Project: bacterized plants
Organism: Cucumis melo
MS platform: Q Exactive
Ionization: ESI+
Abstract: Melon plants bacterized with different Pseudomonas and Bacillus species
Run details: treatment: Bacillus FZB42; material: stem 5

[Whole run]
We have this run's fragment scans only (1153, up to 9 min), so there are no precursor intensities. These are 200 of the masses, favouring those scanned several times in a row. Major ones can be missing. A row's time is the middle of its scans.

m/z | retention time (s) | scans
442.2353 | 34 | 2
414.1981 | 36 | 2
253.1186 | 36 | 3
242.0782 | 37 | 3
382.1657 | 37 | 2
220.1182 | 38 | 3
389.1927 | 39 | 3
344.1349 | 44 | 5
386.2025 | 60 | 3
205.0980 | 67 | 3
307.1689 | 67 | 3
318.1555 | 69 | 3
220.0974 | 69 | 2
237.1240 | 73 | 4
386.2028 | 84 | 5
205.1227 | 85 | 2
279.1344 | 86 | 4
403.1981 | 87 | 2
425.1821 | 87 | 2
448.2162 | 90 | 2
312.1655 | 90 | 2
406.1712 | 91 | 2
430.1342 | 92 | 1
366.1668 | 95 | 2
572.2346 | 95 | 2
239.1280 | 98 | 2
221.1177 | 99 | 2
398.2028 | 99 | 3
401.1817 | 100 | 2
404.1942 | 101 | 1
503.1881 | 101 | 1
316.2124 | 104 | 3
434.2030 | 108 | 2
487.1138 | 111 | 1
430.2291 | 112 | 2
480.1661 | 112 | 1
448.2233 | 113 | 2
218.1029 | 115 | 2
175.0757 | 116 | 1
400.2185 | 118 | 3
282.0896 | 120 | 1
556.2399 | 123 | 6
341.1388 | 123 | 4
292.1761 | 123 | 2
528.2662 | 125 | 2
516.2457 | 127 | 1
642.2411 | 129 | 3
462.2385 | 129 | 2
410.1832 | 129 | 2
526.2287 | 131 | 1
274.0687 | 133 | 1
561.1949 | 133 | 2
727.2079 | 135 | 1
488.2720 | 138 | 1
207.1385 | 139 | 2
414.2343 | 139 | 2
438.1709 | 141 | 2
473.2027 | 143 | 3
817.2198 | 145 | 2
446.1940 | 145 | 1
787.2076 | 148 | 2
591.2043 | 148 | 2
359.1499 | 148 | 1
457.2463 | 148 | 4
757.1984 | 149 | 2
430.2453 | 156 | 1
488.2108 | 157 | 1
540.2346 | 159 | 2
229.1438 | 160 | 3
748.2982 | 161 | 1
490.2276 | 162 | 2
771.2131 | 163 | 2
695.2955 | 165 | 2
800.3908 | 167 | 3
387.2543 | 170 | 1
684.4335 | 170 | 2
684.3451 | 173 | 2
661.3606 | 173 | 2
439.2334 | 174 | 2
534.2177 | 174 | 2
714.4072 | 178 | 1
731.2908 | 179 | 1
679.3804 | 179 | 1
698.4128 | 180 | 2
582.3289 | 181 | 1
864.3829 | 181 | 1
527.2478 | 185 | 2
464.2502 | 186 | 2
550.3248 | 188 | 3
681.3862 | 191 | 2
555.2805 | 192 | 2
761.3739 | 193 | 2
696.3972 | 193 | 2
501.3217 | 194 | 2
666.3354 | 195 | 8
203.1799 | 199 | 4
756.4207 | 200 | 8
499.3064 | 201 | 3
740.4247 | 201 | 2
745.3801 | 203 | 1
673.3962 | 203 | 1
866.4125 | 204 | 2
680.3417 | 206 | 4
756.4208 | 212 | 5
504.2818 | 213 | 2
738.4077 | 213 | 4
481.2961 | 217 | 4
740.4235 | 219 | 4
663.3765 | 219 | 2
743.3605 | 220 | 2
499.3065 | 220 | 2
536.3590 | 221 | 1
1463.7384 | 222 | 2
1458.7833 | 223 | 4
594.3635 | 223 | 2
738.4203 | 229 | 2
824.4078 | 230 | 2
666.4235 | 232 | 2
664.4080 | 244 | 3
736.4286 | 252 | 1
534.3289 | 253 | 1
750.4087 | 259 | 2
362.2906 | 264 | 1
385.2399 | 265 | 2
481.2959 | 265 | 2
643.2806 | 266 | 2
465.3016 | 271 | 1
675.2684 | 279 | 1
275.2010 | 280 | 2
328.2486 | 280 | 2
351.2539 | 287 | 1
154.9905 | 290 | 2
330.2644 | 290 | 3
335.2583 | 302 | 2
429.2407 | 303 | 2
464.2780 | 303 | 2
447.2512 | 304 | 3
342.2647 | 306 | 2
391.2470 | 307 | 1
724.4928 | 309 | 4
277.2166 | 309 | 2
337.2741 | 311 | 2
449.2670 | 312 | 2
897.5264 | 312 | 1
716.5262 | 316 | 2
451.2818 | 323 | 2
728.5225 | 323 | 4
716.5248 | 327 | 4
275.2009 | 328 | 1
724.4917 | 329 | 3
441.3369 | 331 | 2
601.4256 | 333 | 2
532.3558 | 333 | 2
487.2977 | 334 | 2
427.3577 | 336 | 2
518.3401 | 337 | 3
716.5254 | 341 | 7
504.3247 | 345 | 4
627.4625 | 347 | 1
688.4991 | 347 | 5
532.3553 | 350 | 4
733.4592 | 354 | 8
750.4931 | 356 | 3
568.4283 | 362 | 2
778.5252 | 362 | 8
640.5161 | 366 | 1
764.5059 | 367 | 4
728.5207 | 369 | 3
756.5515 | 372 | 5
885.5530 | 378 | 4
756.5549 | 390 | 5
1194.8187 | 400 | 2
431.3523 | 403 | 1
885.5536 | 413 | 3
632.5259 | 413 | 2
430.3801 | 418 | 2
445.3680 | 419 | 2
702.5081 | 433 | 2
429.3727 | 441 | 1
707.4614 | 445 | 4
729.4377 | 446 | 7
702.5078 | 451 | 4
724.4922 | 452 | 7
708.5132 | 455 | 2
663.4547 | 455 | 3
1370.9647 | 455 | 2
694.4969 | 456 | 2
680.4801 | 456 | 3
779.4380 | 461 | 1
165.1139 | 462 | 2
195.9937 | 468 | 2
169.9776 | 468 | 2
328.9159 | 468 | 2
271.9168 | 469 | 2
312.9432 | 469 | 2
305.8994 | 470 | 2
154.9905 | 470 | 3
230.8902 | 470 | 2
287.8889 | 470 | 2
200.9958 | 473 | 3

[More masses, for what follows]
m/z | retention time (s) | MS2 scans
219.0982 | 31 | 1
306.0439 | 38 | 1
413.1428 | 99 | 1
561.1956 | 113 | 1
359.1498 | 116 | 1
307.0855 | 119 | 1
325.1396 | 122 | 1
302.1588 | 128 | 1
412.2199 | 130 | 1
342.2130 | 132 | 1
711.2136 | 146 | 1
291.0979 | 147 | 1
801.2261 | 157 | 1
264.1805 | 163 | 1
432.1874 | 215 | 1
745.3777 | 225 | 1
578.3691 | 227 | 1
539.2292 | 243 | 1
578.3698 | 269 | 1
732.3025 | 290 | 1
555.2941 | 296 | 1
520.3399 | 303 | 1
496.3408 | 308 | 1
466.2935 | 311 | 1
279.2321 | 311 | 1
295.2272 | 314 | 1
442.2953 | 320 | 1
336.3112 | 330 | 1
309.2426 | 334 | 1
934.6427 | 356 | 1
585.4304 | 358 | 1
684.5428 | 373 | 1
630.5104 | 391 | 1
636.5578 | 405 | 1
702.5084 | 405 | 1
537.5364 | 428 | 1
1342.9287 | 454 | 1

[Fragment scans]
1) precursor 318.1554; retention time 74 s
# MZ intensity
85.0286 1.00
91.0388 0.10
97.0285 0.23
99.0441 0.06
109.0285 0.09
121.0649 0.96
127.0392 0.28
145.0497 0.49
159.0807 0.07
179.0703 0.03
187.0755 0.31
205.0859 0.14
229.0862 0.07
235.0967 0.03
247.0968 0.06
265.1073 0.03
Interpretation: Neutral formula C14H20O7 ([M+NH4]+); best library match Salidroside, SMILES Oc1ccc(CCOC2OC(CO)C(O)C(O)C2O)cc1. Ambiguous: 2-[4-(2-hydroxyethyl)phenoxy]-6-(hydroxymethyl)oxane-3,4,5-triol (OCCc1ccc(OC2OC(CO)C(O)C(O)C2O)cc1) fits too. Class: Organic oxygen compounds > Organooxygen compounds.
Peak assignments: 229.0862 C14H13O3+ | 205.0859 C12H13O3+ | 187.0755 C12H11O2+ | 159.0807 C11H11O+ | 145.0497 C6H9O4+ | 127.0392 C6H7O3+ | 121.0649 C8H9O+ | 109.0285 C6H5O2+ | 99.0441 C5H7O2+ | 97.0285 C5H5O2+ | 91.0388 C3H7O3+ | 85.0286 C4H5O2+

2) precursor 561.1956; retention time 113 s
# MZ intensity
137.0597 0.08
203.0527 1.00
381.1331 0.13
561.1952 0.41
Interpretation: Likely Tanegoside (Not validated), COc1cc(C2OCC(C(OC3OC(CO)C(O)C(O)C3O)c3ccc(O)c(OC)c3)C2CO)ccc1O or a close isomer (C26H34O12, [M+Na]+). (p = 0.86). Class: Lignan glycosides.
Chance of each structure for C26H34O12 [M+Na]+: Tanegoside (Not validated), COc1cc(C2OCC(C(OC3OC(CO)C(O)C(O)C3O)c3ccc(O)c(OC)c3)C2CO)ccc1O: 18% | none of these: 82%
Peak assignments: 561.1952 C26H34NaO12+ (precursor) | 381.1331 C20H22NaO6+ | 203.0527 C6H12NaO6+ | 137.0597 C8H9O2+

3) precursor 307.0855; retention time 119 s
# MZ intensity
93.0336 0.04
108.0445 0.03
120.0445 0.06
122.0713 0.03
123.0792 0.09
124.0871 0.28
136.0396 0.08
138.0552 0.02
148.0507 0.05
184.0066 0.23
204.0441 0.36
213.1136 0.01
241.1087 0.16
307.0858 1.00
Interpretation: [M+H]+ of C13H14N4O3S, probably Cc1cc(C)nc(NS(=O)(=O)c2ccc(NC=O)cc2)n1. (p = 0.73). Class: Benzene and substituted derivatives.
Chance of each structure for C13H14N4O3S [M+H]+: Cc1cc(C)nc(NS(=O)(=O)c2ccc(NC=O)cc2)n1: 73% | none of these: 27%
Peak assignments: 307.0858 C13H15N4O3S+ (precursor) | 241.1087 C13H13N4O+ | 204.0441 C6H10N3O3S+ | 184.0066 C7H6NO3S+ (piece *S(=O)(=O)c1ccc(NC=O)cc1) | 148.0507 C7H6N3O+ | 138.0552 C7H8NO2+ | 136.0396 C7H6NO2+ | 124.0871 C6H10N3+ (piece *Nc1nc(C)cc(C)n1) | 123.0792 C6H9N3+• | 122.0713 C6H8N3+ (piece *Nc1nc(C)cc(C)n1) | 120.0445 C7H6NO+ (piece *c1ccc(NC=O)cc1) | 108.0445 C6H6NO+ | 93.0336 C6H5O+

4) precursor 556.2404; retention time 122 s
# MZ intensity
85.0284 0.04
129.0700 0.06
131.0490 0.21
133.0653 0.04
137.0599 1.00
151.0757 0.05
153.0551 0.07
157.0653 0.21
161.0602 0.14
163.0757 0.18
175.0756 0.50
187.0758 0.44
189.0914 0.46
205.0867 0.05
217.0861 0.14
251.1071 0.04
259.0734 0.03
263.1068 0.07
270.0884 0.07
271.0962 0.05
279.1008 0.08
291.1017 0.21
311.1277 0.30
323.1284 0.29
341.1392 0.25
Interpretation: [M+NH4]+ of C26H34O12; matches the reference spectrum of C1(Oc2ccc(C3OCC(C(O)c4ccc(O)c(OC)c4)C3CO)cc2OC)OC(CO)C(O)C(O)C1O. The isomer olivil 4-O-glucopyranoside (COc1cc(CC2(O)COC(c3ccc(OC4OC(CO)C(O)C(O)C4O)c(OC)c3)C2CO)ccc1O) fits about as well. (Lignans, neolignans and related compounds / Lignan glycosides).
Peak assignments: 291.1017 C19H15O3+ | 279.1008 C18H15O3+ | 271.0962 C16H15O4+ | 263.1068 C18H15O2+ | 251.1071 C17H15O2+ | 217.0861 C13H13O3+ | 205.0867 C12H13O3+ | 189.0914 C12H13O2+ | 187.0758 C12H11O2+ | 175.0756 C11H11O2+ | 163.0757 C10H11O2+ | 161.0602 C10H9O2+ | 157.0653 C11H9O+ | 153.0551 C8H9O3+ | 137.0599 C8H9O2+ | 131.0490 C9H7O+ | 129.0700 C10H9+ | 85.0284 C4H5O2+

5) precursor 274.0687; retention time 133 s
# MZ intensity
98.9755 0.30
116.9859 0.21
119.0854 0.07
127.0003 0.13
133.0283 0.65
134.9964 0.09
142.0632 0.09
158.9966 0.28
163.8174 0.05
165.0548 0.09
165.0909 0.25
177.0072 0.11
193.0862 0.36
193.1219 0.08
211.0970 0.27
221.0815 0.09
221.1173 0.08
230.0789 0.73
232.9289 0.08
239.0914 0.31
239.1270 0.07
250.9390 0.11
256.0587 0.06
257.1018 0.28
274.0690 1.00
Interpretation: Tentatively n-carboxyacetyl-d-phenylalanine, O=C(O)CC(=O)NC(Cc1ccccc1)C(=O)O (C12H13NO5, [M+Na]+). (p = 0.61). Class: Carboxylic acids and derivatives. A better scan would help confirm this.
Chance of each structure for C12H13NO5 [M+Na]+: n-carboxyacetyl-d-phenylalanine, O=C(O)CC(=O)NC(Cc1ccccc1)C(=O)O: 61% | none of these: 39%
Peak assignments: 274.0690 C12H13NNaO5+ (precursor) | 256.0587 C12H11NNaO4+ | 230.0789 C11H13NNaO3+ | 221.0815 C12H13O4+ | 193.0862 C11H13O3+ | 165.0909 C10H13O2+ | 165.0548 C9H9O3+ | 142.0632 C8H9NNa+ | 133.0283 C8H5O2+ | 127.0003 C3H4NaO4+ | 119.0854 C9H11+

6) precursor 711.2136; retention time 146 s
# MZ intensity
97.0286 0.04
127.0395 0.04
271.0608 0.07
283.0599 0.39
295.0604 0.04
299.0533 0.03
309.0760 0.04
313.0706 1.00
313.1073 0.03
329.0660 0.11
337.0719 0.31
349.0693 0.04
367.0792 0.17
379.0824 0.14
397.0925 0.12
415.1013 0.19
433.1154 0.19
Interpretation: Tentatively CC1OC(OC2C(c3c(OC4OCC(O)C(O)C4O)cc4oc(-c5ccc(O)cc5)cc(=O)c4c3O)OC(CO)C(O)C2O)C(O)C(O)C1O or a related isomer (C32H38O18, [M+H]+). (p = 0.53).
Peak assignments: 433.1154 C21H21O10+ | 415.1013 C21H19O9+ | 397.0925 C21H17O8+ | 379.0824 C21H15O7+ | 337.0719 C19H13O6+ | 329.0660 C17H13O7+ | 313.0706 C17H13O6+ | 309.0760 C18H13O5+ | 283.0599 C16H11O5+ | 271.0608 C15H11O5+ | 127.0395 C6H7O3+ | 97.0286 C5H5O2+

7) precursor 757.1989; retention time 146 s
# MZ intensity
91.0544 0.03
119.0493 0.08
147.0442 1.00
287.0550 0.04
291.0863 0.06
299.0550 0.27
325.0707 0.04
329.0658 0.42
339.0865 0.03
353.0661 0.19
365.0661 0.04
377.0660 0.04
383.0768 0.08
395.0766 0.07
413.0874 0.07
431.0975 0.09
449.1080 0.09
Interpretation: [M+H]+ of C36H36O18: Isoorientin 2''-[p-coumaroyl-(->6)-glucoside], O=C(C=Cc1ccc(O)cc1)OCC1OC(OC2C(c3c(O)cc4oc(-c5ccc(O)c(O)c5)cc(=O)c4c3O)OC(CO)C(O)C2O)C(O)C(O)C1O, or an isomer much like it. (p = 0.99). Class: Flavonoids.
Chance of each structure for C36H36O18 [M+H]+: Isoorientin 2''-[p-coumaroyl-(->6)-glucoside], O=C(C=Cc1ccc(O)cc1)OCC1OC(OC2C(c3c(O)cc4oc(-c5ccc(O)c(O)c5)cc(=O)c4c3O)OC(CO)C(O)C2O)C(O)C(O)C1O: 10% | O=C(C=Cc1ccc(O)cc1)OCC1OC(Oc2cc3oc(-c4ccc(O)c(O)c4)cc(=O)c3c(O)c2C2OC(CO)C(O)C(O)C2O)C(O)C(O)C1O (in silico): 7% | none of these: 83%
Peak assignments: 449.1080 C21H21O11+ | 431.0975 C21H19O10+ | 413.0874 C21H17O9+ | 395.0766 C21H15O8+ | 383.0768 C20H15O8+ | 353.0661 C19H13O7+ | 329.0658 C17H13O7+ | 325.0707 C18H13O6+ | 299.0550 C16H11O6+ | 291.0863 C15H15O6+ | 147.0442 C9H7O2+ | 119.0493 C8H7O+

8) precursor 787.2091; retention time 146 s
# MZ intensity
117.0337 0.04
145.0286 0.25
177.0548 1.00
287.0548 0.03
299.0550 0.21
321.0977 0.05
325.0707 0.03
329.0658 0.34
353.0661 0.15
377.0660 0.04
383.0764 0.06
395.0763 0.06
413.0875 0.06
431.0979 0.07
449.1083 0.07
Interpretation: [M+H]+ of C37H38O19: COc1cc(C=CC(=O)OCC2OC(OC3C(c4c(O)cc5oc(-c6ccc(O)c(O)c6)cc(=O)c5c4O)OC(CO)C(O)C3O)C(O)C(O)C2O)ccc1O, or an isomer much like it. (p = 0.99). Class: Flavonoids.
Chance of each structure for C37H38O19 [M+H]+: COc1cc(C=CC(=O)OCC2OC(OC3C(c4c(O)cc5oc(-c6ccc(O)c(O)c6)cc(=O)c5c4O)OC(CO)C(O)C3O)C(O)C(O)C2O)ccc1O: 19% | 7-O-(6-feruoylglucosyl)isoorientin, COc1cc(C=CC(=O)OCC2OC(Oc3cc4oc(-c5ccc(O)c(O)c5)cc(=O)c4c(O)c3C3OC(CO)C(O)C(O)C3O)C(O)C(O)C2O)ccc1O: 8% | none of these: 73%
Peak assignments: 449.1083 C21H21O11+ | 431.0979 C21H19O10+ | 413.0875 C21H17O9+ | 395.0763 C21H15O8+ | 383.0764 C20H15O8+ | 353.0661 C19H13O7+ | 329.0658 C17H13O7+ | 321.0977 C16H17O7+ | 299.0550 C16H11O6+ | 177.0548 C10H9O3+ | 145.0286 C9H5O2+ | 117.0337 C8H5O+

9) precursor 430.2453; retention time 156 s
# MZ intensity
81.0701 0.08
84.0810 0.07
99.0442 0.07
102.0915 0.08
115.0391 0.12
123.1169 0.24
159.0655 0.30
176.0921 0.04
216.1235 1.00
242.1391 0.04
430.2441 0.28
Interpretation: [M+H]+ of C21H35NO8, probably COC(=O)CCC(=O)OCCN1C(C)(C)CC(OC(=O)CCC(=O)OC)CC1(C)C. (p = 0.78).
Chance of each structure for C21H35NO8 [M+H]+: COC(=O)CCC(=O)OCCN1C(C)(C)CC(OC(=O)CCC(=O)OC)CC1(C)C: 78% | none of these: 22%
Peak assignments: 430.2441 C21H36NO8+ (precursor) | 216.1235 C10H18NO4+ | 159.0655 C7H11O4+ (piece *CCOC(=O)CCC(=O)OC) | 123.1169 C9H15+ | 115.0391 C5H7O3+ (piece *C(=O)CCC(=O)OC) | 102.0915 C5H12NO+ | 99.0442 C5H7O2+ | 84.0810 C5H10N+ tetrahydropyridinium (piperidine type) | 81.0701 C6H9+

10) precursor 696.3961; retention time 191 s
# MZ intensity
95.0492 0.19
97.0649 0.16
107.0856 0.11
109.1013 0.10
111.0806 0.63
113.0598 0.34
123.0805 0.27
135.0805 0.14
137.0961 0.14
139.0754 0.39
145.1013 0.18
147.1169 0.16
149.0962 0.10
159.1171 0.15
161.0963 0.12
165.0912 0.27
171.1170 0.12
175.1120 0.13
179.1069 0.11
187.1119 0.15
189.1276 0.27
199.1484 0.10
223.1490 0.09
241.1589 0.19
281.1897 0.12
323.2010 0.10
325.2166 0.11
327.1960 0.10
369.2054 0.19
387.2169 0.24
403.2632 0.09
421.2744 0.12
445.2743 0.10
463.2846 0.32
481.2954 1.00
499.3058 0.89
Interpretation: Level 3: C36H54O12 | [M+NH4]+ | arvenin III or isomer | O1C(CO)C(O)C(O)C(O)C1OC1CC2C(=CCC3C2(C)C(=O)CC2(C)C(C(C)(O)C(=O)C=CC(C)(C)O)C(O)CC32C)C(C)(C)C1=O. Class: Lipids and lipid-like molecules > Steroids and steroid derivatives.
Peak assignments: 499.3058 C30H43O6+ | 387.2169 C23H31O5+ | 369.2054 C23H29O4+ | 241.1589 C17H21O+ | 223.1490 C17H19+ | 199.1484 C15H19+ | 189.1276 C13H17O+ | 187.1119 C13H15O+ | 175.1120 C12H15O+ | 171.1170 C13H15+ | 161.0963 C11H13O+ | 159.1171 C12H15+ | 149.0962 C10H13O+ | 147.1169 C11H15+ | 145.1013 C11H13+ | 139.0754 C8H11O2+ | 137.0961 C9H13O+ | 135.0805 C9H11O+ | 123.0805 C8H11O+ | 113.0598 C6H9O2+ | 111.0806 C7H11O+ | 109.1013 C8H13+ | 107.0856 C8H11+ | 97.0649 C6H9O+ | 95.0492 C6H7O+

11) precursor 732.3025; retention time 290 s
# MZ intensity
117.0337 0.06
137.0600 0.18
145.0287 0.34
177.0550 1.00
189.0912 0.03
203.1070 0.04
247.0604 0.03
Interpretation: Tentatively COc1cc(C=CC(=O)OCC(Cc2ccc(O)c(OC)c2)C(COC(=O)C=Cc2ccc(O)c(OC)c2)Cc2ccc(O)c(OC)c2)ccc1O (C40H42O12, [M+NH4]+). (p = 0.65). Class: Dibenzylbutane lignans.
Chance of each structure for C40H42O12 [M+NH4]+: COc1cc(C=CC(=O)OCC(Cc2ccc(O)c(OC)c2)C(COC(=O)C=Cc2ccc(O)c(OC)c2)Cc2ccc(O)c(OC)c2)ccc1O: 65% | COc1ccc(C=CC(=O)OCC(Cc2ccc(O)c(OC)c2)C(COC(=O)C=Cc2ccc(O)c(OC)c2)Cc2ccc(O)c(OC)c2)cc1O: 7% | none of these: 28%
Peak assignments: 203.1070 C13H15O2+ | 177.0550 C10H9O3+ | 145.0287 C9H5O2+ | 137.0600 C8H9O2+ | 117.0337 C8H5O+

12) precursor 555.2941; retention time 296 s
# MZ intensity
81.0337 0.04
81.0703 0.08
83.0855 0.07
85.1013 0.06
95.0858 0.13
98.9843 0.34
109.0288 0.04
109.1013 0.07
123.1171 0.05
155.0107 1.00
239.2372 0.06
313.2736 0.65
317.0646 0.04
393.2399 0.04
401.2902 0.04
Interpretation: Probably LPI 16:0, C25H49O12P, as [M+H-H2O]+. (p = 0.83).
Peak assignments: 401.2902 C22H41O6+ | 393.2399 C19H38O6P+ | 313.2736 C19H37O3+ | 239.2372 C16H31O+ | 155.0107 C3H8O5P+ | 123.1171 C9H15+ | 109.1013 C8H13+ | 109.0288 C6H5O2+ | 98.9843 H4O4P+ | 95.0858 C7H11+ | 85.1013 C6H13+ | 83.0855 C6H11+ | 81.0703 C6H9+ | 81.0337 C5H5O+

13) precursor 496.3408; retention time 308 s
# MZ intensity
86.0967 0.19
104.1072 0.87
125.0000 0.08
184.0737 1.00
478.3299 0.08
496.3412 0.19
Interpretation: LPC 16:0, C24H50NO7P, [M+H]+; lysophosphatidylcholine by its class-specific fragments.
Peak assignments: 496.3412 C24H51NO7P+ (precursor) | 478.3299 C24H49NO6P+ | 184.0737 C5H15NO4P+ | 125.0000 C2H6O4P+ | 104.1072 C5H14NO+ | 86.0967 C5H12N+

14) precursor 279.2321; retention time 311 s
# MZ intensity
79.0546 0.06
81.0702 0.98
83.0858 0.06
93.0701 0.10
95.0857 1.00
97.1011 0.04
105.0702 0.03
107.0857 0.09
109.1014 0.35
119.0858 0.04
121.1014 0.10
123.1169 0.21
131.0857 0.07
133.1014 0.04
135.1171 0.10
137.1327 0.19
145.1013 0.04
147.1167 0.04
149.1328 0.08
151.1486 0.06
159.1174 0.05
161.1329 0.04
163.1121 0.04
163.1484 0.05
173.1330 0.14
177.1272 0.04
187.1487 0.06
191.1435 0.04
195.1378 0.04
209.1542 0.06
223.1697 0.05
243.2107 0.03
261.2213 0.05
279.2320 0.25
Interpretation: Lipid FA 18:3 (C18H30O2, [M+H]+), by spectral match.
Peak assignments: 279.2320 C18H31O2+ (precursor) | 261.2213 C18H29O+ | 243.2107 C18H27+ | 223.1697 C14H23O2+ | 209.1542 C13H21O2+ | 195.1378 C12H19O2+ | 191.1435 C13H19O+ | 177.1272 C12H17O+ | 163.1484 C12H19+ | 163.1121 C11H15O+ | 161.1329 C12H17+ | 151.1486 C11H19+ | 149.1328 C11H17+ | 147.1167 C11H15+ | 145.1013 C11H13+ | 137.1327 C10H17+ | 135.1171 C10H15+ | 133.1014 C10H13+ | 131.0857 C10H11+ | 123.1169 C9H15+ | 121.1014 C9H13+ | 119.0858 C9H11+ | 109.1014 C8H13+ | 107.0857 C8H11+ | 105.0702 C8H9+ | 97.1011 C7H13+ | 95.0857 C7H11+ | 93.0701 C7H9+ | 83.0858 C6H11+ | 81.0702 C6H9+ | 79.0546 C6H7+

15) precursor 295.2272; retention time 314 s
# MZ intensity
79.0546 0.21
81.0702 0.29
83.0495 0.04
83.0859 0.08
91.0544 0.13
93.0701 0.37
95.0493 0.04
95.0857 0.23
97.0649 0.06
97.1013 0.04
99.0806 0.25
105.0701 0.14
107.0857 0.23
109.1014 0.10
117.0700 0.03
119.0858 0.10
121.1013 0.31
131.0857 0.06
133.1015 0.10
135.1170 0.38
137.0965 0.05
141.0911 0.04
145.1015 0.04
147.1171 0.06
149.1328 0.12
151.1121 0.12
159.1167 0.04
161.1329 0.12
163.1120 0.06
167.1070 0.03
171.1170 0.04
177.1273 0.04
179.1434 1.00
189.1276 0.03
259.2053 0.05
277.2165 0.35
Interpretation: [M+H]+ of FA 18:3;O, C18H30O3; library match, given at the level the spectrum supports.
Peak assignments: 277.2165 C18H29O2+ | 259.2053 C18H27O+ | 179.1434 C12H19O+ | 177.1273 C12H17O+ | 163.1120 C11H15O+ | 161.1329 C12H17+ | 159.1167 C12H15+ | 151.1121 C10H15O+ | 149.1328 C11H17+ | 147.1171 C11H15+ | 145.1015 C11H13+ | 141.0911 C8H13O2+ | 137.0965 C9H13O+ | 135.1170 C10H15+ | 133.1015 C10H13+ | 131.0857 C10H11+ | 121.1013 C9H13+ | 119.0858 C9H11+ | 109.1014 C8H13+ | 107.0857 C8H11+ | 105.0701 C8H9+ | 99.0806 C6H11O+ | 97.1013 C7H13+ | 97.0649 C6H9O+ | 95.0857 C7H11+ | 93.0701 C7H9+ | 91.0544 C7H7+ | 83.0859 C6H11+ | 81.0702 C6H9+ | 79.0546 C6H7+

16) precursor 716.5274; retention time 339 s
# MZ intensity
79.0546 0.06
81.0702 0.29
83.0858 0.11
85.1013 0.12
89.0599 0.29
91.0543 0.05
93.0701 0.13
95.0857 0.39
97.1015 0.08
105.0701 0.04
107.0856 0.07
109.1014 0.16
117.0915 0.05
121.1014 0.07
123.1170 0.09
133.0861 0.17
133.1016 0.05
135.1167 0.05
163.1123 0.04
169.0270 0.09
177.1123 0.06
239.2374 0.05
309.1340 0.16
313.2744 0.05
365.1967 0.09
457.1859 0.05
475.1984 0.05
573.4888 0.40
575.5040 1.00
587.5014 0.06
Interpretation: [M+H]+ of PE 34:2, C39H74NO8P (rule-based lipid annotation).
Peak assignments: 575.5040 C37H67O4+ | 573.4888 C37H65O4+ | 313.2744 C19H37O3+ | 239.2374 C16H31O+ | 169.0270 C4H10O5P+ | 163.1123 C11H15O+ | 135.1167 C10H15+ | 133.1016 C10H13+ | 123.1170 C9H15+ | 121.1014 C9H13+ | 117.0915 C6H13O2+ | 109.1014 C8H13+ | 107.0856 C8H11+ | 105.0701 C8H9+ | 97.1015 C7H13+ | 95.0857 C7H11+ | 93.0701 C7H9+ | 91.0543 C7H7+ | 85.1013 C6H13+ | 83.0858 C6H11+ | 81.0702 C6H9+ | 79.0546 C6H7+

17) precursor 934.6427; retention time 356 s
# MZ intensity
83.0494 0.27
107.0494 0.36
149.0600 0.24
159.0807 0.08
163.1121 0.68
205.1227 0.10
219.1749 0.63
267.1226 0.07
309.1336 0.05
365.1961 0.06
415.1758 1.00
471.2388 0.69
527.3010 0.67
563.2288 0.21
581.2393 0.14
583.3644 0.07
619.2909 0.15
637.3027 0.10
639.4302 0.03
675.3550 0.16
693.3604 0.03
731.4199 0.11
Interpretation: [M+NH4]+ of C56H84O10, probably CC(C)(C)c1cc(CCC(=O)OCC(CO)(COC(=O)CCc2cc(C(C)(C)C)c(O)c(C(C)(C)C)c2)COC(=O)CCc2cc(C(C)(C)C)c(O)c(C(C)(C)C)c2)cc(C(C)(C)C)c1O. (p = 0.75). Class: Benzene and substituted derivatives.
Chance of each structure for C56H84O10 [M+NH4]+: CC(C)(C)c1cc(CCC(=O)OCC(CO)(COC(=O)CCc2cc(C(C)(C)C)c(O)c(C(C)(C)C)c2)COC(=O)CCc2cc(C(C)(C)C)c(O)c(C(C)(C)C)c2)cc(C(C)(C)C)c1O: 75% | none of these: 25%
Peak assignments: 637.3027 C36H45O10+ | 583.3644 C35H51O7+ | 581.2393 C32H37O10+ | 527.3010 C31H43O7+ | 471.2388 C27H35O7+ | 415.1758 C23H27O7+ | 365.1961 C20H29O6+ | 309.1336 C16H21O6+ | 267.1226 C14H19O5+ | 219.1749 C15H23O+ (piece *Cc1cc(C(C)(C)C)c(O)c(C(C)(C)C)c1) | 205.1227 C13H17O2+ | 163.1121 C11H15O+ | 159.0807 C11H11O+ | 149.0600 C9H9O2+ | 107.0494 C7H7O+ hydroxybenzyl | 83.0494 C5H7O+

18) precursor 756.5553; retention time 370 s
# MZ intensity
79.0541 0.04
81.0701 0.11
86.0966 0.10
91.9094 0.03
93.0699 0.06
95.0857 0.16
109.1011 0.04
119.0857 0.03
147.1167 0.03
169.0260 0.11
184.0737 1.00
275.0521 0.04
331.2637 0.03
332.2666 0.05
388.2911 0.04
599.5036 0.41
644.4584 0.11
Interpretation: Fragments are those of a phosphatidylcholine. Mass fits PC 34:3, C42H78NO8P, as [M+H]+.
Peak assignments: 644.4584 C39H65O5P+• | 599.5036 C39H67O4+ | 184.0737 C5H15NO4P+ | 169.0260 C4H10O5P+ | 109.1011 C8H13+ | 95.0857 C7H11+ | 93.0699 C7H9+ | 86.0966 C5H12N+ | 81.0701 C6H9+

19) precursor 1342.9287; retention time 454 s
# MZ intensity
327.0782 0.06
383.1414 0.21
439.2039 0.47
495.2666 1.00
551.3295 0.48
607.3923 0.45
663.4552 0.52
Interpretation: Tentatively Tris(2,4-di-tert-butylphenyl)phosphate, CC(C)(C)c1ccc(OP(=O)(Oc2ccc(C(C)(C)C)cc2C(C)(C)C)Oc2ccc(C(C)(C)C)cc2C(C)(C)C)c(C(C)(C)C)c1 (C42H63O4P, [2M+NH4]+). Another ion of the same compound would help confirm this. (p = 0.63).
Peak assignments: 495.2666 C30H40O4P+ | 439.2039 C26H32O4P+ | 383.1414 C22H24O4P+ | 327.0782 C18H16O4P+

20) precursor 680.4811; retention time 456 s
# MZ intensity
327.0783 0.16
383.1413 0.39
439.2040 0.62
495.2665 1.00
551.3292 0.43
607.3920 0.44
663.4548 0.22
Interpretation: Appears at about the same time as scan 19, and the two masses fit one molecule, C42H63O4P, as [2M+NH4]+ there and [M+NH4]+ here. [M+NH4]+ of C42H63O4P, probably Tris(2,4-di-tert-butylphenyl)phosphate, CC(C)(C)c1ccc(OP(=O)(Oc2ccc(C(C)(C)C)cc2C(C)(C)C)Oc2ccc(C(C)(C)C)cc2C(C)(C)C)c(C(C)(C)C)c1. (p = 0.84).
Chance of each structure for C42H63O4P [M+NH4]+: Tris(2,4-di-tert-butylphenyl)phosphate, CC(C)(C)c1ccc(OP(=O)(Oc2ccc(C(C)(C)C)cc2C(C)(C)C)Oc2ccc(C(C)(C)C)cc2C(C)(C)C)c(C(C)(C)C)c1: 84% | none of these: 16%
Peak assignments: 663.4548 C42H64O4P+ | 607.3920 C38H56O4P+ | 551.3292 C34H48O4P+ | 495.2665 C30H40O4P+ | 439.2040 C26H32O4P+ | 383.1413 C22H24O4P+ | 327.0783 C18H16O4P+

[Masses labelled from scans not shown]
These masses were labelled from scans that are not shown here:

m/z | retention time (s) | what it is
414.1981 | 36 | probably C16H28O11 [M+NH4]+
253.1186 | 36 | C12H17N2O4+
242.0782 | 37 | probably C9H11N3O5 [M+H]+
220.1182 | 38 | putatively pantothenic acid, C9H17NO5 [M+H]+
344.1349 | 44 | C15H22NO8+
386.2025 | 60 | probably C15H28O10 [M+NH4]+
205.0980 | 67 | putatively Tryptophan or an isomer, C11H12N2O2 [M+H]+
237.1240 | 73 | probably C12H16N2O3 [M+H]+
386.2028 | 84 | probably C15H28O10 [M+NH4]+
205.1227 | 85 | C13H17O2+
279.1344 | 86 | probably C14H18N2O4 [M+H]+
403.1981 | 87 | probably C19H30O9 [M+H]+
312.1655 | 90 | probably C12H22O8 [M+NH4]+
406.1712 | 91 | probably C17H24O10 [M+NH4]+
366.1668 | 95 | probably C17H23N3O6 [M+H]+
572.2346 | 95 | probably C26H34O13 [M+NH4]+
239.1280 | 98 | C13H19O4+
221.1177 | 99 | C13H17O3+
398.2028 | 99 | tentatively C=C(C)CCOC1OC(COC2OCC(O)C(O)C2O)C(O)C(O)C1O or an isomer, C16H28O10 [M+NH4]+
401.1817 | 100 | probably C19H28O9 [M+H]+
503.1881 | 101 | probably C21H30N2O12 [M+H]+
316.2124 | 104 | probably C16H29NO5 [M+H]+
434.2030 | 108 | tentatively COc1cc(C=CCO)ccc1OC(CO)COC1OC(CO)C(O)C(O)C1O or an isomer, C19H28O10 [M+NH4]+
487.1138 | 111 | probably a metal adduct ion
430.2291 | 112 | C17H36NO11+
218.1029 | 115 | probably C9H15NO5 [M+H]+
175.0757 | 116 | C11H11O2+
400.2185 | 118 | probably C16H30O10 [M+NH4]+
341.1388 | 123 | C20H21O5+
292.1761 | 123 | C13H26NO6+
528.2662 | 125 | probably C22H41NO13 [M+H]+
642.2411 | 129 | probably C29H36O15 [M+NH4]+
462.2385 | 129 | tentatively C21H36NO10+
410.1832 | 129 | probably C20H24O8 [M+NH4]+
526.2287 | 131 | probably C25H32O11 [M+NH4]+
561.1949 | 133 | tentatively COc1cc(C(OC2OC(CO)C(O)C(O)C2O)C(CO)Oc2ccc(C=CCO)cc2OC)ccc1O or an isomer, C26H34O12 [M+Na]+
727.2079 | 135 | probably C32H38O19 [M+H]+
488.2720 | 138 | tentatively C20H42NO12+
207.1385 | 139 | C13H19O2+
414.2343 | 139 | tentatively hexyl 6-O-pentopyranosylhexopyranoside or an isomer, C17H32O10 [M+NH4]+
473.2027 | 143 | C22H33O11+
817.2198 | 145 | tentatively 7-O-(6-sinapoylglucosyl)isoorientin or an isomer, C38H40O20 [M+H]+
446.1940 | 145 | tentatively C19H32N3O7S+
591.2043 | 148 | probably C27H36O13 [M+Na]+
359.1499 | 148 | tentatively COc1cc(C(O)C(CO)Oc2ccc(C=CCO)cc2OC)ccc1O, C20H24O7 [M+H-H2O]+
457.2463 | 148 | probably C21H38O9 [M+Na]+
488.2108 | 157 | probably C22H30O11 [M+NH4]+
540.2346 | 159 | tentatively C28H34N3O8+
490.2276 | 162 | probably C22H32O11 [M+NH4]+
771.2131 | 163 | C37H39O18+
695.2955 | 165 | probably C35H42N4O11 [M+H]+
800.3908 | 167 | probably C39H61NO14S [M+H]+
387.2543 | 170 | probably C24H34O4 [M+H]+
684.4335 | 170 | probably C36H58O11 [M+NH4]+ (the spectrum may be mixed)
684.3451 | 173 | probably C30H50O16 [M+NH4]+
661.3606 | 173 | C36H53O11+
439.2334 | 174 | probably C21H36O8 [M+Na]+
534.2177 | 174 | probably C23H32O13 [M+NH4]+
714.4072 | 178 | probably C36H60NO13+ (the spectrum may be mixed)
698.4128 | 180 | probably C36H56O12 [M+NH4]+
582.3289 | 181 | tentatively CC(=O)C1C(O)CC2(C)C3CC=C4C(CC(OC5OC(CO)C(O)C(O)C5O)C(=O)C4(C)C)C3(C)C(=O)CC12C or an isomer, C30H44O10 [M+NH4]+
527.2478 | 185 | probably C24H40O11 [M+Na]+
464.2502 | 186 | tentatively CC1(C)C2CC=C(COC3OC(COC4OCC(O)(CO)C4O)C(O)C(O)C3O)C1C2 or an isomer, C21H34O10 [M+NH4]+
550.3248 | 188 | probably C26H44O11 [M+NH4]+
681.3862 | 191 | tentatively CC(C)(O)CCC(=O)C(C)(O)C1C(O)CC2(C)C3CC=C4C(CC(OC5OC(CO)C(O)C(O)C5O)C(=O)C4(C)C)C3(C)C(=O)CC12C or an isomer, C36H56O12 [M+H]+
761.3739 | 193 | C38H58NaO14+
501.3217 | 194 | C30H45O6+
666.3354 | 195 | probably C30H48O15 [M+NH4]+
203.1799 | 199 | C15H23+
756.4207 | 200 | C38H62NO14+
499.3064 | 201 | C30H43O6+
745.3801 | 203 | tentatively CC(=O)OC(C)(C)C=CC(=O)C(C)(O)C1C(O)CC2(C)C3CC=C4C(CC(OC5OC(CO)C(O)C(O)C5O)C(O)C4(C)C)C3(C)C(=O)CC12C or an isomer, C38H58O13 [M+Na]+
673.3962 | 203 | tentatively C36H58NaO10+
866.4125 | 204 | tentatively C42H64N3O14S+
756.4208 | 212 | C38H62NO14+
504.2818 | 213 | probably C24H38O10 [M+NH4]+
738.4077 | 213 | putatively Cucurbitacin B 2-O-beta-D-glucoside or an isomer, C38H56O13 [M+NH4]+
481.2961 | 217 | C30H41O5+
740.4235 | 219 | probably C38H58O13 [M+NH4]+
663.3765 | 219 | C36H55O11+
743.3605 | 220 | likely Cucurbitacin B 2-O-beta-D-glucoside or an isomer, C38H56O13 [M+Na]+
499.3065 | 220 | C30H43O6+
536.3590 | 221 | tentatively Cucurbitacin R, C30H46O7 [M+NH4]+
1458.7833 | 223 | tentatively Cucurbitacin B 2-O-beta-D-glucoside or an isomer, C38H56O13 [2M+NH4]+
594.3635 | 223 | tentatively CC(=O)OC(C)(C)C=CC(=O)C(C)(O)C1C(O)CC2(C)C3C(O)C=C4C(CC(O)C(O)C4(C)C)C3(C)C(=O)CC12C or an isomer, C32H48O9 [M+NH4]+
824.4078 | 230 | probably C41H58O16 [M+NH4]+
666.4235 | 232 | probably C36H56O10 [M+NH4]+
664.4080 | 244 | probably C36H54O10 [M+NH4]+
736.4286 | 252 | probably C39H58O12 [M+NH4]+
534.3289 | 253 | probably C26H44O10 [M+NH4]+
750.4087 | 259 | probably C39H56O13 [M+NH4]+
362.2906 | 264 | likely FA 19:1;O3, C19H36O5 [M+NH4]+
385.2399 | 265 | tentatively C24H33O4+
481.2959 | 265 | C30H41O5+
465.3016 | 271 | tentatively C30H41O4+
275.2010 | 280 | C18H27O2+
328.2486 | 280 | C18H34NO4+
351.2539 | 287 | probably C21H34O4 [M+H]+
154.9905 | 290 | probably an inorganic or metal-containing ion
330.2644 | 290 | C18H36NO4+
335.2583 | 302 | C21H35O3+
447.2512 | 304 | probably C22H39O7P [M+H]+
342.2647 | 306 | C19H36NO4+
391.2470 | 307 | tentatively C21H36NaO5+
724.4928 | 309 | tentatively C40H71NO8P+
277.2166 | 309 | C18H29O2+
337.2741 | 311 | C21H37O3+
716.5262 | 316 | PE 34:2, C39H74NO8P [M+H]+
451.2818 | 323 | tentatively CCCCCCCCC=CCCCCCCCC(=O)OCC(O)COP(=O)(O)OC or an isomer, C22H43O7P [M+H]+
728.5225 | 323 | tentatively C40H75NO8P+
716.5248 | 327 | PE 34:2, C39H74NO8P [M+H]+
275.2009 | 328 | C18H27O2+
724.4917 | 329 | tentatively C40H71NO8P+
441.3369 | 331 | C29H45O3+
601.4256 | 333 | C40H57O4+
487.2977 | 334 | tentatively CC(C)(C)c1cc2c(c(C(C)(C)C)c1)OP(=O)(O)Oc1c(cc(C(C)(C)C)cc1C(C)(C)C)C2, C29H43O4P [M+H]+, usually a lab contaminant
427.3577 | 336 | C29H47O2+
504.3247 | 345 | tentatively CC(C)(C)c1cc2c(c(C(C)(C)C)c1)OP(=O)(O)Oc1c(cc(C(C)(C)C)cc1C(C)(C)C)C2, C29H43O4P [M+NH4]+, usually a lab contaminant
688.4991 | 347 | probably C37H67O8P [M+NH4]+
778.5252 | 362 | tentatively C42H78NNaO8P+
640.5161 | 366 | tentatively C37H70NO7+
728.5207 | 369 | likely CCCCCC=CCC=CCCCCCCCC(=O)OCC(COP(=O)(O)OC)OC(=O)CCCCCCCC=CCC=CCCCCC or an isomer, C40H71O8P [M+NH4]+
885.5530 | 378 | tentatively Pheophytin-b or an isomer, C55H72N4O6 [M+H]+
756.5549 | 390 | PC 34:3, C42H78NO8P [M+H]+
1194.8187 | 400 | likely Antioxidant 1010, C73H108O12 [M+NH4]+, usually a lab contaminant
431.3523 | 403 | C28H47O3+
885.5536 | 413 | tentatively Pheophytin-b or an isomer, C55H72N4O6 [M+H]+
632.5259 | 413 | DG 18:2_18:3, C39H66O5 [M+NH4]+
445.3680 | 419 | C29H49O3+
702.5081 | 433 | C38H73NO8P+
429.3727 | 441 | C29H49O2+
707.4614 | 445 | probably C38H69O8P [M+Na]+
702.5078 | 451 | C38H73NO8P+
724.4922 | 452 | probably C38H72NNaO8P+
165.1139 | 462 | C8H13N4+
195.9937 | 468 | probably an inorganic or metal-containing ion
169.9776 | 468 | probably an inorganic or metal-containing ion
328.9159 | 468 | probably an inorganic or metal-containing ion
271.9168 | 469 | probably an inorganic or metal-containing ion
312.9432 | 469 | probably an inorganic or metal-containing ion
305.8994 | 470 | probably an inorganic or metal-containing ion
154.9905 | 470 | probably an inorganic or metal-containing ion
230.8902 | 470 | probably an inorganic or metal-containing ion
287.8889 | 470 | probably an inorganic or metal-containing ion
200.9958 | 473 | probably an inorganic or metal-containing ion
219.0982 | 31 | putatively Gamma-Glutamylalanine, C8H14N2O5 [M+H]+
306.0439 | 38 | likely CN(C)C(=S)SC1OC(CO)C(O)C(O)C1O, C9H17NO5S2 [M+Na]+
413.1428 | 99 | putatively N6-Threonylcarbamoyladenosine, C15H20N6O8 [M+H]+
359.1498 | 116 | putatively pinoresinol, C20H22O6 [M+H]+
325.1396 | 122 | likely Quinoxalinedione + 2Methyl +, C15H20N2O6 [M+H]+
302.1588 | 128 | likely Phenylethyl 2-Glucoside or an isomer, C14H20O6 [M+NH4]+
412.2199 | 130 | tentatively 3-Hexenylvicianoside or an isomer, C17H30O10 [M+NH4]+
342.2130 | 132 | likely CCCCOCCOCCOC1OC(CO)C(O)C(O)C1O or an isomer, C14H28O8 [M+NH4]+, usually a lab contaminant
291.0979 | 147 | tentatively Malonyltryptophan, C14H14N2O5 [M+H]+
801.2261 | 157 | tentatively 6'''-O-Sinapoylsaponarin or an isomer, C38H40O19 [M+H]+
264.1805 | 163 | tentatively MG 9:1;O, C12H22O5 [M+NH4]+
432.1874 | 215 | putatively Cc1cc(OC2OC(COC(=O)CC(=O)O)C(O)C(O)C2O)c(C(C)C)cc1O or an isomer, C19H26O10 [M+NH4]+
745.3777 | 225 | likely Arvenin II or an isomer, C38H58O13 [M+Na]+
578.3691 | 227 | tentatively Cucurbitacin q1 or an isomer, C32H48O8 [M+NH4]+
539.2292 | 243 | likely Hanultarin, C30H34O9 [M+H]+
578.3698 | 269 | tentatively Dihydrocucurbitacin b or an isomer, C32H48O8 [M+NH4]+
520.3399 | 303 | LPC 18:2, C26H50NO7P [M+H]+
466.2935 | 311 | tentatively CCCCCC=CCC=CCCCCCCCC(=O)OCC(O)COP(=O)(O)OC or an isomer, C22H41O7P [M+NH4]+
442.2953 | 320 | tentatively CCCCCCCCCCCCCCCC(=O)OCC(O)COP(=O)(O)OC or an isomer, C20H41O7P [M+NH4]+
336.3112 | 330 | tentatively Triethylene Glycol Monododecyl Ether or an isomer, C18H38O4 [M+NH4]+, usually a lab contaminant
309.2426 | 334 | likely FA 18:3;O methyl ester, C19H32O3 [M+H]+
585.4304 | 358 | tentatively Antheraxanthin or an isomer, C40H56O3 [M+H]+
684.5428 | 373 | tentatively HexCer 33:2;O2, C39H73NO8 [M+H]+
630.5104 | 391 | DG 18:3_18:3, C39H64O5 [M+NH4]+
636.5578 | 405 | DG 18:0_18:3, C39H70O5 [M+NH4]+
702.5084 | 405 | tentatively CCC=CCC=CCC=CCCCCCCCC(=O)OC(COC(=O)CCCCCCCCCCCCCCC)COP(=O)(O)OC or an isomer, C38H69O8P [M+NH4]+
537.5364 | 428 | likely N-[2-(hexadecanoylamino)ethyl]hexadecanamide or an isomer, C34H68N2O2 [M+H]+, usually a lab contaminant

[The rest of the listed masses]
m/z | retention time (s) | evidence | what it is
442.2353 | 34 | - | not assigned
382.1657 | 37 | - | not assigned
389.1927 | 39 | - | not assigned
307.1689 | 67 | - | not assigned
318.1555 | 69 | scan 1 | putatively Salidroside or an isomer, C14H20O7 [M+NH4]+
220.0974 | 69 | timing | probably [M+H-NH3]+ of the molecule that gives 237.1240 (C12H16N2O3)
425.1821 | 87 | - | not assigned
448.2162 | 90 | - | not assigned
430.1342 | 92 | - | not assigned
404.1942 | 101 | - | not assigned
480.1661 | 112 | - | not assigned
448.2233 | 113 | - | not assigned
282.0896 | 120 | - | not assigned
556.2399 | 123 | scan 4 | putatively COc1cc(C(O)C2COC(c3ccc(OC4OC(CO)C(O)C(O)C4O)c(OC)c3)C2CO)ccc1O or an isomer, C26H34O12 [M+NH4]+
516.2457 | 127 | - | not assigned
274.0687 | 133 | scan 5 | tentatively n-carboxyacetyl-d-phenylalanine, C12H13NO5 [M+Na]+
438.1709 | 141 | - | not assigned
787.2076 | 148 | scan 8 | COc1cc(C=CC(=O)OCC2OC(OC3C(c4c(O)cc5oc(-c6ccc(O)c(O)c6)cc(=O)c5c4O)OC(CO)C(O)C3O)C(O)C(O)C2O)ccc1O or an isomer, C37H38O19 [M+H]+
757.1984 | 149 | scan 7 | Isoorientin 2''-[p-coumaroyl-(->6)-glucoside] or an isomer, C36H36O18 [M+H]+
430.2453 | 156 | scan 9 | likely COC(=O)CCC(=O)OCCN1C(C)(C)CC(OC(=O)CCC(=O)OC)CC1(C)C, C21H35NO8 [M+H]+, usually a lab contaminant
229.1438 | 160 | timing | probably [M+H-H2O]+ of the molecule that gives 264.1805 (tentatively MG 9:1;O)
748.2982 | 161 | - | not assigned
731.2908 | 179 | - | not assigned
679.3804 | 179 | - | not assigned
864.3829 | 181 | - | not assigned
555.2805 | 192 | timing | probably [M+Na]+ of the molecule that gives 550.3248 (C26H44O11)
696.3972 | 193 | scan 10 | tentatively arvenin III or an isomer, C36H54O12 [M+NH4]+
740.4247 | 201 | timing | probably [M+NH4]+ of the molecule that gives 745.3801 (C38H58O13)
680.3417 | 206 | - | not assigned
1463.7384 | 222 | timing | probably [2M+Na]+ of the molecule that gives 1458.7833 (tentatively Cucurbitacin B 2-O-beta-D-glucoside or an isomer)
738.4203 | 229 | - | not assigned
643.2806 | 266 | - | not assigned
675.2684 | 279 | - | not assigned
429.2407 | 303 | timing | probably [M+H-H2O]+ of the molecule that gives 447.2512 (C22H39O7P)
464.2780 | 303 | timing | probably [M+NH4]+ of the molecule that gives 447.2512 (C22H39O7P)
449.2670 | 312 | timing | probably [M+H]+ of the molecule that gives 466.2935 (tentatively CCCCCC=CCC=CCCCCCCCC(=O)OCC(O)COP(=O)(O)OC or an isomer)
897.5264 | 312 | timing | probably [2M+H]+ of the molecule that gives 466.2935 (tentatively CCCCCC=CCC=CCCCCCCCC(=O)OCC(O)COP(=O)(O)OC or an isomer)
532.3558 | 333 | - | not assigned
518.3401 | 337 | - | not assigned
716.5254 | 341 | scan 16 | PE 34:2, C39H74NO8P [M+H]+
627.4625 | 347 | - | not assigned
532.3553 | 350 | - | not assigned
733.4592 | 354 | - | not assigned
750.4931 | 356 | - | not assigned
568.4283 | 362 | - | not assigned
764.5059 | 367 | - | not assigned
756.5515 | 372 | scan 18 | PC 34:3, C42H78NO8P [M+H]+
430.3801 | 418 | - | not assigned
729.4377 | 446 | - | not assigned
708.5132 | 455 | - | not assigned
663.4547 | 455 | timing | probably [M+H]+ of the molecule that gives 680.4801 (likely Tris(2,4-di-tert-butylphenyl)phosphate), usually a lab contaminant
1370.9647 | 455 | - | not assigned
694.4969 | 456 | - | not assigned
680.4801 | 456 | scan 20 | likely Tris(2,4-di-tert-butylphenyl)phosphate, C42H63O4P [M+NH4]+, usually a lab contaminant
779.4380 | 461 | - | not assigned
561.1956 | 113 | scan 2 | likely Tanegoside (Not validated) or an isomer, C26H34O12 [M+Na]+
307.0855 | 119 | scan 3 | likely Cc1cc(C)nc(NS(=O)(=O)c2ccc(NC=O)cc2)n1, C13H14N4O3S [M+H]+
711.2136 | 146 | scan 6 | tentatively CC1OC(OC2C(c3c(OC4OCC(O)C(O)C4O)cc4oc(-c5ccc(O)cc5)cc(=O)c4c3O)OC(CO)C(O)C2O)C(O)C(O)C1O or an isomer, C32H38O18 [M+H]+
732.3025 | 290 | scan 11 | tentatively COc1cc(C=CC(=O)OCC(Cc2ccc(O)c(OC)c2)C(COC(=O)C=Cc2ccc(O)c(OC)c2)Cc2ccc(O)c(OC)c2)ccc1O, C40H42O12 [M+NH4]+
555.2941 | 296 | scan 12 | likely LPI 16:0, C25H49O12P [M+H-H2O]+
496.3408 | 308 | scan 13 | LPC 16:0, C24H50NO7P [M+H]+
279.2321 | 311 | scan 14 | putatively FA 18:3, C18H30O2 [M+H]+
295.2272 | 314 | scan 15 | putatively FA 18:3;O, C18H30O3 [M+H]+
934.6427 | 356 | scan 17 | likely CC(C)(C)c1cc(CCC(=O)OCC(CO)(COC(=O)CCc2cc(C(C)(C)C)c(O)c(C(C)(C)C)c2)COC(=O)CCc2cc(C(C)(C)C)c(O)c(C(C)(C)C)c2)cc(C(C)(C)C)c1O, C56H84O10 [M+NH4]+, usually a lab contaminant
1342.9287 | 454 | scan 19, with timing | probably [2M+NH4]+ of the molecule that gives 680.4801 (likely Tris(2,4-di-tert-butylphenyl)phosphate), usually a lab contaminant

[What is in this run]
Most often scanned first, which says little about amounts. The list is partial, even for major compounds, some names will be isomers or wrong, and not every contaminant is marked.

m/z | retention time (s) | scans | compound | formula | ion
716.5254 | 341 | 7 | PE 34:2 | C39H74NO8P | [M+H]+
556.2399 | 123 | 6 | putatively COc1cc(C(O)C2COC(c3ccc(OC4OC(CO)C(O)C(O)C4O)c(OC)c3)C2CO)ccc1O or an isomer | C26H34O12 | [M+NH4]+
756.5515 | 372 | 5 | PC 34:3 | C42H78NO8P | [M+H]+
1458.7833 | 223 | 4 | tentatively Cucurbitacin B 2-O-beta-D-glucoside or an isomer | C38H56O13 | [2M+NH4]+
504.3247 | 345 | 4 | tentatively CC(C)(C)c1cc2c(c(C(C)(C)C)c1)OP(=O)(O)Oc1c(cc(C(C)(C)C)cc1C(C)(C)C)C2, usually a lab contaminant | C29H43O4P | [M+NH4]+
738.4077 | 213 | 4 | putatively Cucurbitacin B 2-O-beta-D-glucoside or an isomer | C38H56O13 | [M+NH4]+
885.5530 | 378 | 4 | tentatively Pheophytin-b or an isomer | C55H72N4O6 | [M+H]+
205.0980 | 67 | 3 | putatively Tryptophan or an isomer | C11H12N2O2 | [M+H]+
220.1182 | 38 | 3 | putatively pantothenic acid | C9H17NO5 | [M+H]+
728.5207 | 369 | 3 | likely CCCCCC=CCC=CCCCCCCCC(=O)OCC(COP(=O)(O)OC)OC(=O)CCCCCCCC=CCC=CCCCCC or an isomer | C40H71O8P | [M+NH4]+
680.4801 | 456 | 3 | likely Tris(2,4-di-tert-butylphenyl)phosphate, usually a lab contaminant | C42H63O4P | [M+NH4]+
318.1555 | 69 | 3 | putatively Salidroside or an isomer | C14H20O7 | [M+NH4]+
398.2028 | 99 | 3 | tentatively C=C(C)CCOC1OC(COC2OCC(O)C(O)C2O)C(O)C(O)C1O or an isomer | C16H28O10 | [M+NH4]+
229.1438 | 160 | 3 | tentatively MG 9:1;O | C12H22O5 | probably [M+H-H2O]+
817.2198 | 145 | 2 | tentatively 7-O-(6-sinapoylglucosyl)isoorientin or an isomer | C38H40O20 | [M+H]+
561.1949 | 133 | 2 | tentatively COc1cc(C(OC2OC(CO)C(O)C(O)C2O)C(CO)Oc2ccc(C=CCO)cc2OC)ccc1O or an isomer | C26H34O12 | [M+Na]+
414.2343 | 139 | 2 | tentatively hexyl 6-O-pentopyranosylhexopyranoside or an isomer | C17H32O10 | [M+NH4]+
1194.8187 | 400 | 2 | likely Antioxidant 1010, usually a lab contaminant | C73H108O12 | [M+NH4]+
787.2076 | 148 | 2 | COc1cc(C=CC(=O)OCC2OC(OC3C(c4c(O)cc5oc(-c6ccc(O)c(O)c6)cc(=O)c5c4O)OC(CO)C(O)C3O)C(O)C(O)C2O)ccc1O or an isomer | C37H38O19 | [M+H]+
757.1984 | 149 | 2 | Isoorientin 2''-[p-coumaroyl-(->6)-glucoside] or an isomer | C36H36O18 | [M+H]+
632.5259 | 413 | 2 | DG 18:2_18:3 | C39H66O5 | [M+NH4]+
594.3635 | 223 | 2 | tentatively CC(=O)OC(C)(C)C=CC(=O)C(C)(O)C1C(O)CC2(C)C3C(O)C=C4C(CC(O)C(O)C4(C)C)C3(C)C(=O)CC12C or an isomer | C32H48O9 | [M+NH4]+
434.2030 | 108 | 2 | tentatively COc1cc(C=CCO)ccc1OC(CO)COC1OC(CO)C(O)C(O)C1O or an isomer | C19H28O10 | [M+NH4]+
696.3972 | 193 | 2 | tentatively arvenin III or an isomer | C36H54O12 | [M+NH4]+
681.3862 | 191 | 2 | tentatively CC(C)(O)CCC(=O)C(C)(O)C1C(O)CC2(C)C3CC=C4C(CC(OC5OC(CO)C(O)C(O)C5O)C(=O)C4(C)C)C3(C)C(=O)CC12C or an isomer | C36H56O12 | [M+H]+
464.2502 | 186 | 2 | tentatively CC1(C)C2CC=C(COC3OC(COC4OCC(O)(CO)C4O)C(O)C(O)C3O)C1C2 or an isomer | C21H34O10 | [M+NH4]+
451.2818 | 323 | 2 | tentatively CCCCCCCCC=CCCCCCCCC(=O)OCC(O)COP(=O)(O)OC or an isomer | C22H43O7P | [M+H]+
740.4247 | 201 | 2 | tentatively CC(=O)OC(C)(C)C=CC(=O)C(C)(O)C1C(O)CC2(C)C3CC=C4C(CC(OC5OC(CO)C(O)C(O)C5O)C(O)C4(C)C)C3(C)C(=O)CC12C or an isomer | C38H58O13 | probably [M+NH4]+
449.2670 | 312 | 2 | tentatively CCCCCC=CCC=CCCCCCCCC(=O)OCC(O)COP(=O)(O)OC or an isomer | C22H41O7P | probably [M+H]+
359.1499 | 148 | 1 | tentatively COc1cc(C(O)C(CO)Oc2ccc(C=CCO)cc2OC)ccc1O | C20H24O7 | [M+H-H2O]+
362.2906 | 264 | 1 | likely FA 19:1;O3 | C19H36O5 | [M+NH4]+
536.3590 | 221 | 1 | tentatively Cucurbitacin R | C30H46O7 | [M+NH4]+
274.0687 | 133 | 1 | tentatively n-carboxyacetyl-d-phenylalanine | C12H13NO5 | [M+Na]+
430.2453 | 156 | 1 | likely COC(=O)CCC(=O)OCCN1C(C)(C)CC(OC(=O)CCC(=O)OC)CC1(C)C, usually a lab contaminant | C21H35NO8 | [M+H]+
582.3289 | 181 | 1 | tentatively CC(=O)C1C(O)CC2(C)C3CC=C4C(CC(OC5OC(CO)C(O)C(O)C5O)C(=O)C4(C)C)C3(C)C(=O)CC12C or an isomer | C30H44O10 | [M+NH4]+
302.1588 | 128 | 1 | likely Phenylethyl 2-Glucoside or an isomer | C14H20O6 | [M+NH4]+
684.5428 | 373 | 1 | tentatively HexCer 33:2;O2 | C39H73NO8 | [M+H]+
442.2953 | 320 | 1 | tentatively CCCCCCCCCCCCCCCC(=O)OCC(O)COP(=O)(O)OC or an isomer | C20H41O7P | [M+NH4]+
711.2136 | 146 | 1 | tentatively CC1OC(OC2C(c3c(OC4OCC(O)C(O)C4O)cc4oc(-c5ccc(O)cc5)cc(=O)c4c3O)OC(CO)C(O)C2O)C(O)C(O)C1O or an isomer | C32H38O18 | [M+H]+
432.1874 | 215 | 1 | putatively Cc1cc(OC2OC(COC(=O)CC(=O)O)C(O)C(O)C2O)c(C(C)C)cc1O or an isomer | C19H26O10 | [M+NH4]+
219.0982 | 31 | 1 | putatively Gamma-Glutamylalanine | C8H14N2O5 | [M+H]+
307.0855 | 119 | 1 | likely Cc1cc(C)nc(NS(=O)(=O)c2ccc(NC=O)cc2)n1 | C13H14N4O3S | [M+H]+
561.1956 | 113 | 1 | likely Tanegoside (Not validated) or an isomer | C26H34O12 | [M+Na]+
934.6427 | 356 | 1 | likely CC(C)(C)c1cc(CCC(=O)OCC(CO)(COC(=O)CCc2cc(C(C)(C)C)c(O)c(C(C)(C)C)c2)COC(=O)CCc2cc(C(C)(C)C)c(O)c(C(C)(C)C)c2)cc(C(C)(C)C)c1O, usually a lab contaminant | C56H84O10 | [M+NH4]+
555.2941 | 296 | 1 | likely LPI 16:0 | C25H49O12P | [M+H-H2O]+
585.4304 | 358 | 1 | tentatively Antheraxanthin or an isomer | C40H56O3 | [M+H]+
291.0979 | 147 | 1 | tentatively Malonyltryptophan | C14H14N2O5 | [M+H]+
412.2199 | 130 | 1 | tentatively 3-Hexenylvicianoside or an isomer | C17H30O10 | [M+NH4]+
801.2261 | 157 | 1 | tentatively 6'''-O-Sinapoylsaponarin or an isomer | C38H40O19 | [M+H]+
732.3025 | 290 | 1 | tentatively COc1cc(C=CC(=O)OCC(Cc2ccc(O)c(OC)c2)C(COC(=O)C=Cc2ccc(O)c(OC)c2)Cc2ccc(O)c(OC)c2)ccc1O | C40H42O12 | [M+NH4]+
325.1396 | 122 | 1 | likely Quinoxalinedione + 2Methyl + | C15H20N2O6 | [M+H]+
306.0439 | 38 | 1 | likely CN(C)C(=S)SC1OC(CO)C(O)C(O)C1O | C9H17NO5S2 | [M+Na]+
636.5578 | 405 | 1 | DG 18:0_18:3 | C39H70O5 | [M+NH4]+
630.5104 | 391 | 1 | DG 18:3_18:3 | C39H64O5 | [M+NH4]+
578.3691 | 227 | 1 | tentatively Cucurbitacin q1 or an isomer | C32H48O8 | [M+NH4]+
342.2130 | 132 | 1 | likely CCCCOCCOCCOC1OC(CO)C(O)C(O)C1O or an isomer, usually a lab contaminant | C14H28O8 | [M+NH4]+
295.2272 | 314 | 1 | putatively FA 18:3;O | C18H30O3 | [M+H]+
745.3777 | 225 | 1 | likely Arvenin II or an isomer | C38H58O13 | [M+Na]+
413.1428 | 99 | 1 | putatively N6-Threonylcarbamoyladenosine | C15H20N6O8 | [M+H]+
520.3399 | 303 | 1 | LPC 18:2 | C26H50NO7P | [M+H]+
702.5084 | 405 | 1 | tentatively CCC=CCC=CCC=CCCCCCCCC(=O)OC(COC(=O)CCCCCCCCCCCCCCC)COP(=O)(O)OC or an isomer | C38H69O8P | [M+NH4]+
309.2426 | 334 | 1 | likely FA 18:3;O methyl ester | C19H32O3 | [M+H]+
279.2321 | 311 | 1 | putatively FA 18:3 | C18H30O2 | [M+H]+
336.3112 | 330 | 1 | tentatively Triethylene Glycol Monododecyl Ether or an isomer, usually a lab contaminant | C18H38O4 | [M+NH4]+
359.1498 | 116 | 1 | putatively pinoresinol | C20H22O6 | [M+H]+
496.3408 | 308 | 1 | LPC 16:0 | C24H50NO7P | [M+H]+
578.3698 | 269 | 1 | tentatively Dihydrocucurbitacin b or an isomer | C32H48O8 | [M+NH4]+
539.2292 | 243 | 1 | likely Hanultarin | C30H34O9 | [M+H]+
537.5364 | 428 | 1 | likely N-[2-(hexadecanoylamino)ethyl]hexadecanamide or an isomer, usually a lab contaminant | C34H68N2O2 | [M+H]+